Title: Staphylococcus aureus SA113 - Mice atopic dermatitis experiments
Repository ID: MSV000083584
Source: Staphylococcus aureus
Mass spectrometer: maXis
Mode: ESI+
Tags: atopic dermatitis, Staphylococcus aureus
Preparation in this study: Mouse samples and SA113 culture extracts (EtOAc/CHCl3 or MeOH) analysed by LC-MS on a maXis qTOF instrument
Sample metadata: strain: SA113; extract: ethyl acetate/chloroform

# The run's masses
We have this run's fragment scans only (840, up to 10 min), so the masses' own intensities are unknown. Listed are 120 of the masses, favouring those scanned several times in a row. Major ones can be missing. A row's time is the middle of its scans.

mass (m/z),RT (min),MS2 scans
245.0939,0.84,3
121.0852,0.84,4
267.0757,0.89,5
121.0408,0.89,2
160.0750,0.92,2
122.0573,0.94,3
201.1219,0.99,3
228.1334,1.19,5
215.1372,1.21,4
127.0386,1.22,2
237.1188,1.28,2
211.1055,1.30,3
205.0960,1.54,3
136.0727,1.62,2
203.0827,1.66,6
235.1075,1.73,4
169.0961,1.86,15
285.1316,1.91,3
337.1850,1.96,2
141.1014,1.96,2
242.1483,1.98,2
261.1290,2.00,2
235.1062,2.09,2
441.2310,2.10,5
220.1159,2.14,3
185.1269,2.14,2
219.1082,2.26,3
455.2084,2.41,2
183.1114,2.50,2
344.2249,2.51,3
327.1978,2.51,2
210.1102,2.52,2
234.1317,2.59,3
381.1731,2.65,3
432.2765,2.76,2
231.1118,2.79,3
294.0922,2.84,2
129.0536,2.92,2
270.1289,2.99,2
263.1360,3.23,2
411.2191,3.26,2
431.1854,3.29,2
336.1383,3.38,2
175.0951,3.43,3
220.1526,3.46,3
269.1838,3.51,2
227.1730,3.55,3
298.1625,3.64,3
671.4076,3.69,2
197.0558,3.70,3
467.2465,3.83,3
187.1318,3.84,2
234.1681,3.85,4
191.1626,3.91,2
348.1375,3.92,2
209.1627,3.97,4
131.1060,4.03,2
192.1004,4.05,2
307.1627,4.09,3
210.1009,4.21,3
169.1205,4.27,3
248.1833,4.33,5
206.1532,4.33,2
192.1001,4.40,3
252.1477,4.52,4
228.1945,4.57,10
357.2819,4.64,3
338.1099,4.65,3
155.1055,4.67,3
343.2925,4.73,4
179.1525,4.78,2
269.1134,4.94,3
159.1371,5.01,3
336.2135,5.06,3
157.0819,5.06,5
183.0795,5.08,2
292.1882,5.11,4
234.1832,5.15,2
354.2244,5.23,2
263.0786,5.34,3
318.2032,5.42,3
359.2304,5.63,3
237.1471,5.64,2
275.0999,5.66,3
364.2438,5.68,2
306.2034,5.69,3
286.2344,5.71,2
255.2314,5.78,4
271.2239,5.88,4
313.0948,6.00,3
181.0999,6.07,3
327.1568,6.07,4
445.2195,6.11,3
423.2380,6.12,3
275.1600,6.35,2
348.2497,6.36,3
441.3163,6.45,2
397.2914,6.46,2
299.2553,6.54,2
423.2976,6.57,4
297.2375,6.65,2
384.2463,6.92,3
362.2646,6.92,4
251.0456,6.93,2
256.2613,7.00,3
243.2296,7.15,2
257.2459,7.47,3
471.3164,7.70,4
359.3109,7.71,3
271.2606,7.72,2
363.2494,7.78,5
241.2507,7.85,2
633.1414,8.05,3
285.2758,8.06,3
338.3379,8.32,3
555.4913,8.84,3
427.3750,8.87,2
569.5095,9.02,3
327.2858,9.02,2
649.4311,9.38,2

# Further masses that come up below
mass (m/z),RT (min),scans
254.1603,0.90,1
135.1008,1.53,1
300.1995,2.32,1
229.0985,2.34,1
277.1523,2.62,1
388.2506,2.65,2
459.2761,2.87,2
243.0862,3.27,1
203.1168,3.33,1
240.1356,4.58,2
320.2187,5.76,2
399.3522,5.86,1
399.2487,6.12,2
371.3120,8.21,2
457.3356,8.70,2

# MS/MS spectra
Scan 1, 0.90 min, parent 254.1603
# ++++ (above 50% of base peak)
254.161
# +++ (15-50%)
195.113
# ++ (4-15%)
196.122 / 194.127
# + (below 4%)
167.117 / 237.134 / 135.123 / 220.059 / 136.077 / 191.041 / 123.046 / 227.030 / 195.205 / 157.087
Tentatively Verpacamide A, NC(N)=NCCCC1NC(=O)C2CCCN2C1=O or a related isomer (C11H19N5O2, [M+H]+). (p = 0.57).
Peaks:
  254.161 = C11H20N5O2+ precursor
  237.134 = C11H17N4O2+ (NH3 lost)
  195.113 = C10H15N2O2+ (CH5N3 lost)
  194.127 = C10H16N3O+ (CH4N2O lost)
  136.077 = C8H10NO+
  135.123 = C4H15N4O+
  123.046 = C7H7O2+

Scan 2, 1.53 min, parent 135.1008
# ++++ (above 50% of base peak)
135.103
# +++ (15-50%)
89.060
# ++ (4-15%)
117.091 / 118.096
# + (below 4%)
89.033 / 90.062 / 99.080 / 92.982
[M+H]+ of C6H14O3; best candidate, uncertain: 2-(2-Ethoxyethoxy)ethanol, CCOCCOCCO. (p = 0.63).
Peaks:
  135.103 = C6H15O3+ precursor
  117.091 = C6H13O2+ (H2O lost)
  89.060 = C4H9O2+ (C2H6O lost)
Possible structures for C6H14O3 [M+H]+ (probability):
  2-(2-Ethoxyethoxy)ethanol, CCOCCOCCO, p=0.63
  not listed, p=0.37

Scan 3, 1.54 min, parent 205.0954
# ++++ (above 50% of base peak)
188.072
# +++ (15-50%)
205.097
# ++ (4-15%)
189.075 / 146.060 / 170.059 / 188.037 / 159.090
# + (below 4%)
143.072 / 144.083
Neutral formula C11H12N2O2 ([M+H]+); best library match Tryptophan, SMILES c12ccccc1c(CC(N)C(=O)O)c[nH]2. Alternative with the same formula: O=C(O)CNCc1c[nH]c2ccccc12.
Peaks:
  205.097 = C11H13N2O2+ precursor
  188.072 = C11H10NO2+ (NH3 lost)
  170.059 = C11H8NO+ (H2O + NH3 lost)
  159.090 = C10H11N2+ (CH2O2 lost)
  146.060 = C9H8NO+ (C2H5NO lost)

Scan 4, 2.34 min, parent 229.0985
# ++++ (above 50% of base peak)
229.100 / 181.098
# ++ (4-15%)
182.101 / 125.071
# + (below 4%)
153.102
Tentatively cyclo(methionylpropyl), CSCCC1NC(=O)C2CCCN2C1=O or a related isomer (C10H16N2O2S, [M+H]+). (p = 0.59).
Peaks:
  229.100 = C10H17N2O2S+ precursor
  181.098 = C9H13N2O2+ (CH4S lost)
  125.071 = C6H9N2O+

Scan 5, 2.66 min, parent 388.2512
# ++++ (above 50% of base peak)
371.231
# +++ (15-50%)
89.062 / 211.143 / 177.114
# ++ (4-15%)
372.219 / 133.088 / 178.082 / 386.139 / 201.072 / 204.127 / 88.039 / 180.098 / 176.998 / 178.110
Likely Octaethylene glycol, OCCOCCOCCOCCOCCOCCOCCOCCO (C16H34O9, [M+NH4]+). A better scan would help confirm this. (p = 0.83).
Peaks:
  371.231 = C16H35O9+ (NH3 lost)
  177.114 = C8H17O4+
  133.088 = C6H13O3+
Possible structures for C16H34O9 [M+NH4]+ (probability):
  Octaethylene glycol, OCCOCCOCCOCCOCCOCCOCCOCCO, p=0.83
  not listed, p=0.17

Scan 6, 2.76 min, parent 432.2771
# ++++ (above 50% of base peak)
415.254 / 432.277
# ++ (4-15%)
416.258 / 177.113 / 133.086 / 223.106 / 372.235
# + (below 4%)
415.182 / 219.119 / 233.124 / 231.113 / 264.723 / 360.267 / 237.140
[M+NH4]+ of C18H38O10; best candidate, uncertain: Nonaethylene glycol, OCCOCCOCCOCCOCCOCCOCCOCCOCCO. A better scan would help confirm this. (p = 0.61).
Peaks:
  432.277 = C18H42NO10+ precursor
  415.254 = C18H39O10+ (NH3 lost)
  177.113 = C8H17O4+
  133.086 = C6H13O3+
Possible structures for C18H38O10 [M+NH4]+ (probability):
  Nonaethylene glycol, OCCOCCOCCOCCOCCOCCOCCOCCOCCO, p=0.61
  not listed, p=0.39

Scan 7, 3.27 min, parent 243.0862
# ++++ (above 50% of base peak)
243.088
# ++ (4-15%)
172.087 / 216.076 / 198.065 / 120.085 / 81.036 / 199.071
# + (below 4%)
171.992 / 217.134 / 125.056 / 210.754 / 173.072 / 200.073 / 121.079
[M+H]+ of C12H10N4O2; best candidate, uncertain: lumichrome, Cc1cc2nc3[nH]c(=O)[nH]c(=O)c3nc2cc1C.

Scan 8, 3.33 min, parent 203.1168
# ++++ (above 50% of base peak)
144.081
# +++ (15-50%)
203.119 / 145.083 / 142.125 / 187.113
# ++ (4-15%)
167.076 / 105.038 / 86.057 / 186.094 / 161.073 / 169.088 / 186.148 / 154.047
Likely N-Acetyltryptamine, CC(=O)NCCc1c[nH]c2ccccc12 (C12H14N2O, [M+H]+). (p = 0.72). Class: Indoles and derivatives.
Peaks:
  203.119 = C12H15N2O+ precursor
  186.094 = C12H12NO+ (NH3 lost)
  144.081 = C10H10N+ (C2H5NO lost)
Possible structures for C12H14N2O [M+H]+ (probability):
  N-Acetyltryptamine, CC(=O)NCCc1c[nH]c2ccccc12, p=0.72
  not listed, p=0.28

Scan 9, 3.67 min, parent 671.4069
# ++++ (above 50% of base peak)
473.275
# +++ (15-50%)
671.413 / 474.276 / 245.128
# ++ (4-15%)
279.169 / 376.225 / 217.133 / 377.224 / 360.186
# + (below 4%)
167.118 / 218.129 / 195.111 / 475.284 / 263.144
Tentatively CC(C)CC(NC(=O)C(Cc1ccccc1)NC(=O)C1CCCN1C(=O)C1CCCN1C(=O)C(NC(=O)C(N)C(C)C)C(C)C)C(=O)O or a related isomer (C35H54N6O7, [M+H]+). (p = 0.56).
Peaks:
  671.413 = C35H55N6O7+ precursor
  377.224 = C24H29N2O2+
  245.128 = C14H17N2O2+
  217.133 = C13H17N2O+

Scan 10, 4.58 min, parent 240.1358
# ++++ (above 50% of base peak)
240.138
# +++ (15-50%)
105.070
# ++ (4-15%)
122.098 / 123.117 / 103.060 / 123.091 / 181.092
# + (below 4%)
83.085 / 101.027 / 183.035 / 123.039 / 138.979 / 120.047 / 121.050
Likely 2-phenyl-N-(2-phenylethyl)acetamide, O=C(Cc1ccccc1)NCCc1ccccc1 (C16H17NO, [M+H]+). (p = 0.81).
Peaks:
  240.138 = C16H18NO+ precursor
  122.098 = C8H12N+
  105.070 = C8H9+
  83.085 = C6H11+
Possible structures for C16H17NO [M+H]+ (probability):
  2-phenyl-N-(2-phenylethyl)acetamide, O=C(Cc1ccccc1)NCCc1ccccc1, p=0.81
  not listed, p=0.19

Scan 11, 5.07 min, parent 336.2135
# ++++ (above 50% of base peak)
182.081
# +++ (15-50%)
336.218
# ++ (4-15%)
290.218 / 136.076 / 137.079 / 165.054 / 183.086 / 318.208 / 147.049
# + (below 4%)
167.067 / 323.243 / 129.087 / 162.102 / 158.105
Likely C10:0 N-Acyl Tyrosine, CCCCCCCCCC(=O)NC(Cc1ccc(O)cc1)C(=O)O (C19H29NO4, [M+H]+). (p = 0.71). Class: Carboxylic acids and derivatives. A better scan would help confirm this.
Peaks:
  336.218 = C19H30NO4+ precursor
  318.208 = C19H28NO3+ (H2O lost)
  182.081 = C9H12NO3+
  165.054 = C9H9O3+
  136.076 = C8H10NO+ tyrosine immonium
Possible structures for C19H29NO4 [M+H]+ (probability):
  C10:0 N-Acyl Tyrosine, CCCCCCCCCC(=O)NC(Cc1ccc(O)cc1)C(=O)O, p=0.71
  not listed, p=0.29

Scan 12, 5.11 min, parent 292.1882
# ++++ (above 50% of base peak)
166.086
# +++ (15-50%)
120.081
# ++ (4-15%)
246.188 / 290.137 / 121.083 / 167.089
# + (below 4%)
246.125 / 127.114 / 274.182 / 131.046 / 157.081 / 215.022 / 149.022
[M+H]+ of C17H25NO3; best candidate, uncertain: Phe-C8:0, CCCCCCCC(=O)NC(Cc1ccccc1)C(=O)O. (p = 0.53).
Peaks:
  246.188 = C16H24NO+ (CH2O2 lost)
  166.086 = C9H12NO2+
  120.081 = C8H10N+
Possible structures for C17H25NO3 [M+H]+ (probability):
  Phe-C8:0, CCCCCCCC(=O)NC(Cc1ccccc1)C(=O)O, p=0.53
  not listed, p=0.47

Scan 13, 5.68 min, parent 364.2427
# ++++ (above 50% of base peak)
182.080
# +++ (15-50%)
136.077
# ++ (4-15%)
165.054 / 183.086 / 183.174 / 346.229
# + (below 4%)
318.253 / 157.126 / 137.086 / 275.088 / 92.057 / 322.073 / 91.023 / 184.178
Likely N-Dodecanoyl-Tyrosine, CCCCCCCCCCCC(=O)NC(Cc1ccc(O)cc1)C(=O)O or a close isomer (C21H33NO4, [M+H]+). (p = 0.79).
Peaks:
  183.174 = C12H23O+
  182.080 = C9H12NO3+
  165.054 = C9H9O3+
  136.077 = C8H10NO+

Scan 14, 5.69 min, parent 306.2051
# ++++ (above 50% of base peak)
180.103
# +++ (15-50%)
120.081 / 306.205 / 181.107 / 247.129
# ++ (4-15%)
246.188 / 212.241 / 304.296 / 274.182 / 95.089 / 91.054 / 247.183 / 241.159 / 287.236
Likely Phe-C9:0, CCCCCCCCC(=O)NC(Cc1ccccc1)C(=O)O or a close isomer (C18H27NO3, [M+H]+). (p = 0.79).
Peaks:
  306.205 = C18H28NO3+ precursor
  274.182 = C17H24NO2+ (CH4O lost)
  241.159 = C17H21O+
  180.103 = C10H14NO2+
  120.081 = C8H10N+
  91.054 = C7H7+
Possible structures for C18H27NO3 [M+H]+ (probability):
  Phe-C9:0, CCCCCCCCC(=O)NC(Cc1ccccc1)C(=O)O, p=0.38
  3-(octanoylamino)-4-phenylbutanoic acid, CCCCCCCC(=O)NC(CC(=O)O)Cc1ccccc1, p=0.03
  methyl 2-(octanoylamino)-3-phenylpropanoate, CCCCCCCC(=O)NC(Cc1ccccc1)C(=O)OC (in silico), p=0.03
  not listed, p=0.56

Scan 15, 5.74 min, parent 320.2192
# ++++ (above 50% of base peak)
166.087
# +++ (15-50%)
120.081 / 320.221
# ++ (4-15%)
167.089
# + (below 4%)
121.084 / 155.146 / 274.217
Phe-C10:0, C19H29NO3, [M+H]+, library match (level 2). SMILES CCCCCCCCCC(=O)NC(Cc1ccccc1)C(=O)O.
Peaks:
  320.221 = C19H30NO3+ precursor
  274.217 = C18H28NO+ (CH2O2 lost)
  166.087 = C9H12NO2+
  120.081 = C8H10N+ phenylalanine immonium

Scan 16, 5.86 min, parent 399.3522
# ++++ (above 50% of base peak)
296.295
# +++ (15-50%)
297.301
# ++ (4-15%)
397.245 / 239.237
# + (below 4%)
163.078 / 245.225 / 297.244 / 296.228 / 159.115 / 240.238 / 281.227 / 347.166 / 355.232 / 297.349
Tentatively pendecamaine, CCCCCCCCCCCCCCCC(=O)NCCC[N+](C)(C)CC(=O)[O-] or a related isomer (C23H46N2O3, [M+H]+). A better scan would help confirm this. (p = 0.64).
Peaks:
  296.295 = C19H38NO+
  239.237 = C16H31O+

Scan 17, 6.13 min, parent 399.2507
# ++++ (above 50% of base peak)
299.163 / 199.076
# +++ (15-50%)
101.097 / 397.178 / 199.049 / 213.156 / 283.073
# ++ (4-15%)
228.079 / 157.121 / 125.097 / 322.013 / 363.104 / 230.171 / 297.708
Tentatively Tri(butoxyethyl)phosphate, CCCCOCCOP(=O)(OCCOCCCC)OCCOCCCC or a related isomer (C18H39O7P, [M+H]+).

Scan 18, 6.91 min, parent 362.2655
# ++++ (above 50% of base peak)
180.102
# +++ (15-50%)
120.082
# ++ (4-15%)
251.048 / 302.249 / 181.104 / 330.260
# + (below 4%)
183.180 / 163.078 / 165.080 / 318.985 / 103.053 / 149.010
Tentatively methyl (2S)-2-(dodecanoylamino)-3-phenylpropanoate, CCCCCCCCCCCC(=O)NC(Cc1ccccc1)C(=O)OC or a related isomer (C22H35NO3, [M+H]+). (p = 0.56).
Peaks:
  302.249 = C20H32NO+ (C2H4O2 lost)
  180.102 = C10H14NO2+
  120.082 = C8H10N+

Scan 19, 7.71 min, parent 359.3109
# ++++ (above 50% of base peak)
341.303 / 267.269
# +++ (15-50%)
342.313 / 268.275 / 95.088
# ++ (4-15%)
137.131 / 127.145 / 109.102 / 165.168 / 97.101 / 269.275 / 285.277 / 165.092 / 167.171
Likely the lipid MG 18:0 (C21H42O4, [M+H]+). (p = 0.73).
Peaks:
  341.303 = C21H41O3+ (H2O lost)
  285.277 = C18H37O2+ (C3H6O2 lost)
  267.269 = C18H35O+ (C3H8O3 lost)
  109.102 = C8H13+
  97.101 = C7H13+

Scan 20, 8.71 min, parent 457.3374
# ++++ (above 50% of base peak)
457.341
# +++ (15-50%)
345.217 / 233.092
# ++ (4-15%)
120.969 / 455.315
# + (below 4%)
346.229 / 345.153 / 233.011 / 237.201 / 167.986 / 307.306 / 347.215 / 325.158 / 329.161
[M+Na]+ of C24H51O4P; best candidate, uncertain: Tris(2-ethylhexyl)phosphate, CCCCC(CC)COP(=O)(OCC(CC)CCCC)OCC(CC)CCCC. (p = 0.61).
Peaks:
  457.341 = C24H51NaO4P+ precursor
  345.217 = C16H35NaO4P+
Possible structures for C24H51O4P [M+Na]+ (probability):
  Tris(2-ethylhexyl)phosphate, CCCCC(CC)COP(=O)(OCC(CC)CCCC)OCC(CC)CCCC, p=0.61
  not listed, p=0.39

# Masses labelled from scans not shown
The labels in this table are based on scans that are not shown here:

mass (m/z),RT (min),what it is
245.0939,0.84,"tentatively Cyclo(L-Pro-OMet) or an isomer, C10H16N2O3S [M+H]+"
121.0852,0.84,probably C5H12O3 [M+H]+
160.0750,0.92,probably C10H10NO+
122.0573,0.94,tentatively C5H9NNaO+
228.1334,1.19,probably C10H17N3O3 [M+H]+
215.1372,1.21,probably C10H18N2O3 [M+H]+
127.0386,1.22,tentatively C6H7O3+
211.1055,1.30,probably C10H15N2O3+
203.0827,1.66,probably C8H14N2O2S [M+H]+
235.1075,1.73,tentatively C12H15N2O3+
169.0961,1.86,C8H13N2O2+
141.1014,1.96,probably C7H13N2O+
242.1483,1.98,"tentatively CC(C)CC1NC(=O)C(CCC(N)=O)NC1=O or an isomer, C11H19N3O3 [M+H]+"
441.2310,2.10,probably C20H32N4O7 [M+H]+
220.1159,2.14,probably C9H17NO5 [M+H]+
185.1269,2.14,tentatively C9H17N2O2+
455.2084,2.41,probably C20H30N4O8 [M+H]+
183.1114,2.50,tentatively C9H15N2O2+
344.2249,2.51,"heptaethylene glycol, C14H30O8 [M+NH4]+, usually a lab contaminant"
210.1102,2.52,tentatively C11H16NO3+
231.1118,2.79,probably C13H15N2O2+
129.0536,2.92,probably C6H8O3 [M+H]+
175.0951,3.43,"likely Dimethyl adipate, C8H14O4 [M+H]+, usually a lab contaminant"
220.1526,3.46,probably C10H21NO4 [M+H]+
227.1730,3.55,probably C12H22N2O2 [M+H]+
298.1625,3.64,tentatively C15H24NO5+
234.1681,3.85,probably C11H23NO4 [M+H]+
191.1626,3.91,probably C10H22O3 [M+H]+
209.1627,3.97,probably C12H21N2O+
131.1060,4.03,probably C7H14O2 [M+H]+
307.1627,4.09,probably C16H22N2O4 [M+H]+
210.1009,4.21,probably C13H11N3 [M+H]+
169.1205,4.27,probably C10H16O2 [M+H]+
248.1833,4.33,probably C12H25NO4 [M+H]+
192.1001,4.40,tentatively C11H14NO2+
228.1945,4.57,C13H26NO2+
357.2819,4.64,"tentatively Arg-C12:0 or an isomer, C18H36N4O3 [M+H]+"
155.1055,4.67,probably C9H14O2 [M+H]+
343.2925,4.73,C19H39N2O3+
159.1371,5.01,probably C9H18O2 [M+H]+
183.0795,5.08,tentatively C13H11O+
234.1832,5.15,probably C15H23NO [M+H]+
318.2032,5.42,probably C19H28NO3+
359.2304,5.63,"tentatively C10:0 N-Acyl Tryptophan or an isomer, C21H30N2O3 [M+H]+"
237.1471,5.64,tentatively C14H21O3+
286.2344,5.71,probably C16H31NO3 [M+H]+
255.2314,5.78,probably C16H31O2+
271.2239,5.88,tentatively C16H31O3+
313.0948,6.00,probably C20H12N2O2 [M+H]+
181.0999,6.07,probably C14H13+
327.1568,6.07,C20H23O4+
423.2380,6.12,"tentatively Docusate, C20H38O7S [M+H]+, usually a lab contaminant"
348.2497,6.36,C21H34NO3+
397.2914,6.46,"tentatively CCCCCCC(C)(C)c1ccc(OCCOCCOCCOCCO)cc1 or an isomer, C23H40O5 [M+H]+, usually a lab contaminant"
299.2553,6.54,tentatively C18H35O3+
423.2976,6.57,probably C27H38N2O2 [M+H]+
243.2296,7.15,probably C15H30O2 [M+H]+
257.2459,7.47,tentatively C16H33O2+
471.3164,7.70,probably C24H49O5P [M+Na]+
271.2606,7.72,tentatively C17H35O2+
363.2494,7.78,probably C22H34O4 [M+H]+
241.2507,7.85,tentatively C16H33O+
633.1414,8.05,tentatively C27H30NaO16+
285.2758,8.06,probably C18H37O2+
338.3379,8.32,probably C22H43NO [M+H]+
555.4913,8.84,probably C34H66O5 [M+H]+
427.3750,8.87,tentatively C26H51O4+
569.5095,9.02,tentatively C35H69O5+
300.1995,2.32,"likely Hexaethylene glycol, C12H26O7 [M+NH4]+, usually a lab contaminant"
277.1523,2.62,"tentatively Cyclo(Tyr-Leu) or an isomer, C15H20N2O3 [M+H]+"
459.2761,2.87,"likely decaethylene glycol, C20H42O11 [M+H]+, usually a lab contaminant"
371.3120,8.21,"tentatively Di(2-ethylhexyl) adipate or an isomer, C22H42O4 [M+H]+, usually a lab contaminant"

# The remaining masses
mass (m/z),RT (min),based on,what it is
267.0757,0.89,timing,probably [M+Na]+ of the molecule that gives 245.0939 (tentatively Cyclo(L-Pro-OMet) or an isomer)
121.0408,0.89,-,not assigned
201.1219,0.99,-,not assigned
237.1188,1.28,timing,probably [M+Na]+ of the molecule that gives 215.1372 (C10H18N2O3)
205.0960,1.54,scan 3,"putatively Tryptophan or an isomer, C11H12N2O2 [M+H]+"
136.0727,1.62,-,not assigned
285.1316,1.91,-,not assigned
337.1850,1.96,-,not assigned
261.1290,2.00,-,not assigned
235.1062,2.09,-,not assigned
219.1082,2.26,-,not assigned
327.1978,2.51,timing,"probably [M+H]+ of the molecule that gives 344.2249 (heptaethylene glycol), usually a lab contaminant"
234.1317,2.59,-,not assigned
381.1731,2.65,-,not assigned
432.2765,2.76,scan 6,"tentatively Nonaethylene glycol, C18H38O10 [M+NH4]+, usually a lab contaminant"
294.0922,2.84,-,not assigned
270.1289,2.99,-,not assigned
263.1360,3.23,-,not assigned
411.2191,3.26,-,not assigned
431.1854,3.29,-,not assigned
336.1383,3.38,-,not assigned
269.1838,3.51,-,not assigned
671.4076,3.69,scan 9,"tentatively CC(C)CC(NC(=O)C(Cc1ccccc1)NC(=O)C1CCCN1C(=O)C1CCCN1C(=O)C(NC(=O)C(N)C(C)C)C(C)C)C(=O)O or an isomer, C35H54N6O7 [M+H]+"
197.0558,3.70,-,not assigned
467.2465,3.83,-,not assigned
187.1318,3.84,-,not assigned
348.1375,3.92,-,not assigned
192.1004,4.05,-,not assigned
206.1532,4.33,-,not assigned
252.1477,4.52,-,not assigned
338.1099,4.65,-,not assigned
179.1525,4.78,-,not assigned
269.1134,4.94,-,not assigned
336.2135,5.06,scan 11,"likely C10:0 N-Acyl Tyrosine, C19H29NO4 [M+H]+"
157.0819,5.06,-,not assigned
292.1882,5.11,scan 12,"tentatively Phe-C8:0, C17H25NO3 [M+H]+"
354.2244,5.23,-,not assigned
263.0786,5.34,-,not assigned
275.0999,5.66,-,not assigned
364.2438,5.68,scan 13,"likely N-Dodecanoyl-Tyrosine or an isomer, C21H33NO4 [M+H]+"
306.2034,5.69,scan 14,"likely Phe-C9:0 or an isomer, C18H27NO3 [M+H]+"
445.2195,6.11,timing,"probably [M+Na]+ of the molecule that gives 423.2380 (tentatively Docusate), usually a lab contaminant"
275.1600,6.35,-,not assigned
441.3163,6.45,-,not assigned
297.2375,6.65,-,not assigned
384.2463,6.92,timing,probably [M+Na]+ of the molecule that gives 362.2646 (C22H35NO3)
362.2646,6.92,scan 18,"tentatively methyl (2S)-2-(dodecanoylamino)-3-phenylpropanoate or an isomer, C22H35NO3 [M+H]+"
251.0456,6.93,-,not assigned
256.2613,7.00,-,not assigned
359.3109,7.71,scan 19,"likely MG 18:0, C21H42O4 [M+H]+"
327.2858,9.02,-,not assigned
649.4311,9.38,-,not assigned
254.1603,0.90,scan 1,"tentatively Verpacamide A or an isomer, C11H19N5O2 [M+H]+"
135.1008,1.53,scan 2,"tentatively 2-(2-Ethoxyethoxy)ethanol, C6H14O3 [M+H]+, usually a lab contaminant"
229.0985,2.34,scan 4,"tentatively cyclo(methionylpropyl) or an isomer, C10H16N2O2S [M+H]+"
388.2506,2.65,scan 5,"likely Octaethylene glycol, C16H34O9 [M+NH4]+, usually a lab contaminant"
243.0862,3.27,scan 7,"tentatively lumichrome, C12H10N4O2 [M+H]+"
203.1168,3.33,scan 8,"likely N-Acetyltryptamine, C12H14N2O [M+H]+"
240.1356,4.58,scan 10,"likely 2-phenyl-N-(2-phenylethyl)acetamide, C16H17NO [M+H]+"
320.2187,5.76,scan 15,"putatively Phe-C10:0, C19H29NO3 [M+H]+"
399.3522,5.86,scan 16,"tentatively pendecamaine or an isomer, C23H46N2O3 [M+H]+, usually a lab contaminant"
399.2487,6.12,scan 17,"tentatively Tri(butoxyethyl)phosphate or an isomer, C18H39O7P [M+H]+, usually a lab contaminant"
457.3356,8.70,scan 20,"tentatively Tris(2-ethylhexyl)phosphate, C24H51O4P [M+Na]+, usually a lab contaminant"

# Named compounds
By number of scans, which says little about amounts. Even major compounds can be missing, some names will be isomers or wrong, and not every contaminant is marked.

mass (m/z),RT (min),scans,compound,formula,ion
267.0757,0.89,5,tentatively Cyclo(L-Pro-OMet) or an isomer,C10H16N2O3S,probably [M+Na]+
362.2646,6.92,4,tentatively methyl (2S)-2-(dodecanoylamino)-3-phenylpropanoate or an isomer,C22H35NO3,[M+H]+
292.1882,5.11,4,tentatively Phe-C8:0,C17H25NO3,[M+H]+
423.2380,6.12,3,"tentatively Docusate, usually a lab contaminant",C20H38O7S,[M+H]+
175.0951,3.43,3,"likely Dimethyl adipate, usually a lab contaminant",C8H14O4,[M+H]+
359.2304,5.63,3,tentatively C10:0 N-Acyl Tryptophan or an isomer,C21H30N2O3,[M+H]+
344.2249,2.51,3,"heptaethylene glycol, usually a lab contaminant",C14H30O8,[M+NH4]+
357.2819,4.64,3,tentatively Arg-C12:0 or an isomer,C18H36N4O3,[M+H]+
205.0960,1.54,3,putatively Tryptophan or an isomer,C11H12N2O2,[M+H]+
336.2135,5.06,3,likely C10:0 N-Acyl Tyrosine,C19H29NO4,[M+H]+
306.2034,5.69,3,likely Phe-C9:0 or an isomer,C18H27NO3,[M+H]+
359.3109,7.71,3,likely MG 18:0,C21H42O4,[M+H]+
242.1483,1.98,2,tentatively CC(C)CC1NC(=O)C(CCC(N)=O)NC1=O or an isomer,C11H19N3O3,[M+H]+
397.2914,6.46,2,"tentatively CCCCCCC(C)(C)c1ccc(OCCOCCOCCOCCO)cc1 or an isomer, usually a lab contaminant",C23H40O5,[M+H]+
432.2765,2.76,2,"tentatively Nonaethylene glycol, usually a lab contaminant",C18H38O10,[M+NH4]+
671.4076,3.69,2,tentatively CC(C)CC(NC(=O)C(Cc1ccccc1)NC(=O)C1CCCN1C(=O)C1CCCN1C(=O)C(NC(=O)C(N)C(C)C)C(C)C)C(=O)O or an isomer,C35H54N6O7,[M+H]+
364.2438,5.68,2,likely N-Dodecanoyl-Tyrosine or an isomer,C21H33NO4,[M+H]+
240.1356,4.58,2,likely 2-phenyl-N-(2-phenylethyl)acetamide,C16H17NO,[M+H]+
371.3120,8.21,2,"tentatively Di(2-ethylhexyl) adipate or an isomer, usually a lab contaminant",C22H42O4,[M+H]+
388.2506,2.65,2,"likely Octaethylene glycol, usually a lab contaminant",C16H34O9,[M+NH4]+
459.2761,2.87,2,"likely decaethylene glycol, usually a lab contaminant",C20H42O11,[M+H]+
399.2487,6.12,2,"tentatively Tri(butoxyethyl)phosphate or an isomer, usually a lab contaminant",C18H39O7P,[M+H]+
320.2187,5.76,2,putatively Phe-C10:0,C19H29NO3,[M+H]+
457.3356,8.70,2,"tentatively Tris(2-ethylhexyl)phosphate, usually a lab contaminant",C24H51O4P,[M+Na]+
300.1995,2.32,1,"likely Hexaethylene glycol, usually a lab contaminant",C12H26O7,[M+NH4]+
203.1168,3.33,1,likely N-Acetyltryptamine,C12H14N2O,[M+H]+
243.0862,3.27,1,tentatively lumichrome,C12H10N4O2,[M+H]+
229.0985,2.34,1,tentatively cyclo(methionylpropyl) or an isomer,C10H16N2O2S,[M+H]+
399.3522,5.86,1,"tentatively pendecamaine or an isomer, usually a lab contaminant",C23H46N2O3,[M+H]+
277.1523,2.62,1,tentatively Cyclo(Tyr-Leu) or an isomer,C15H20N2O3,[M+H]+
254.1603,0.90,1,tentatively Verpacamide A or an isomer,C11H19N5O2,[M+H]+
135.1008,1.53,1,"tentatively 2-(2-Ethoxyethoxy)ethanol, usually a lab contaminant",C6H14O3,[M+H]+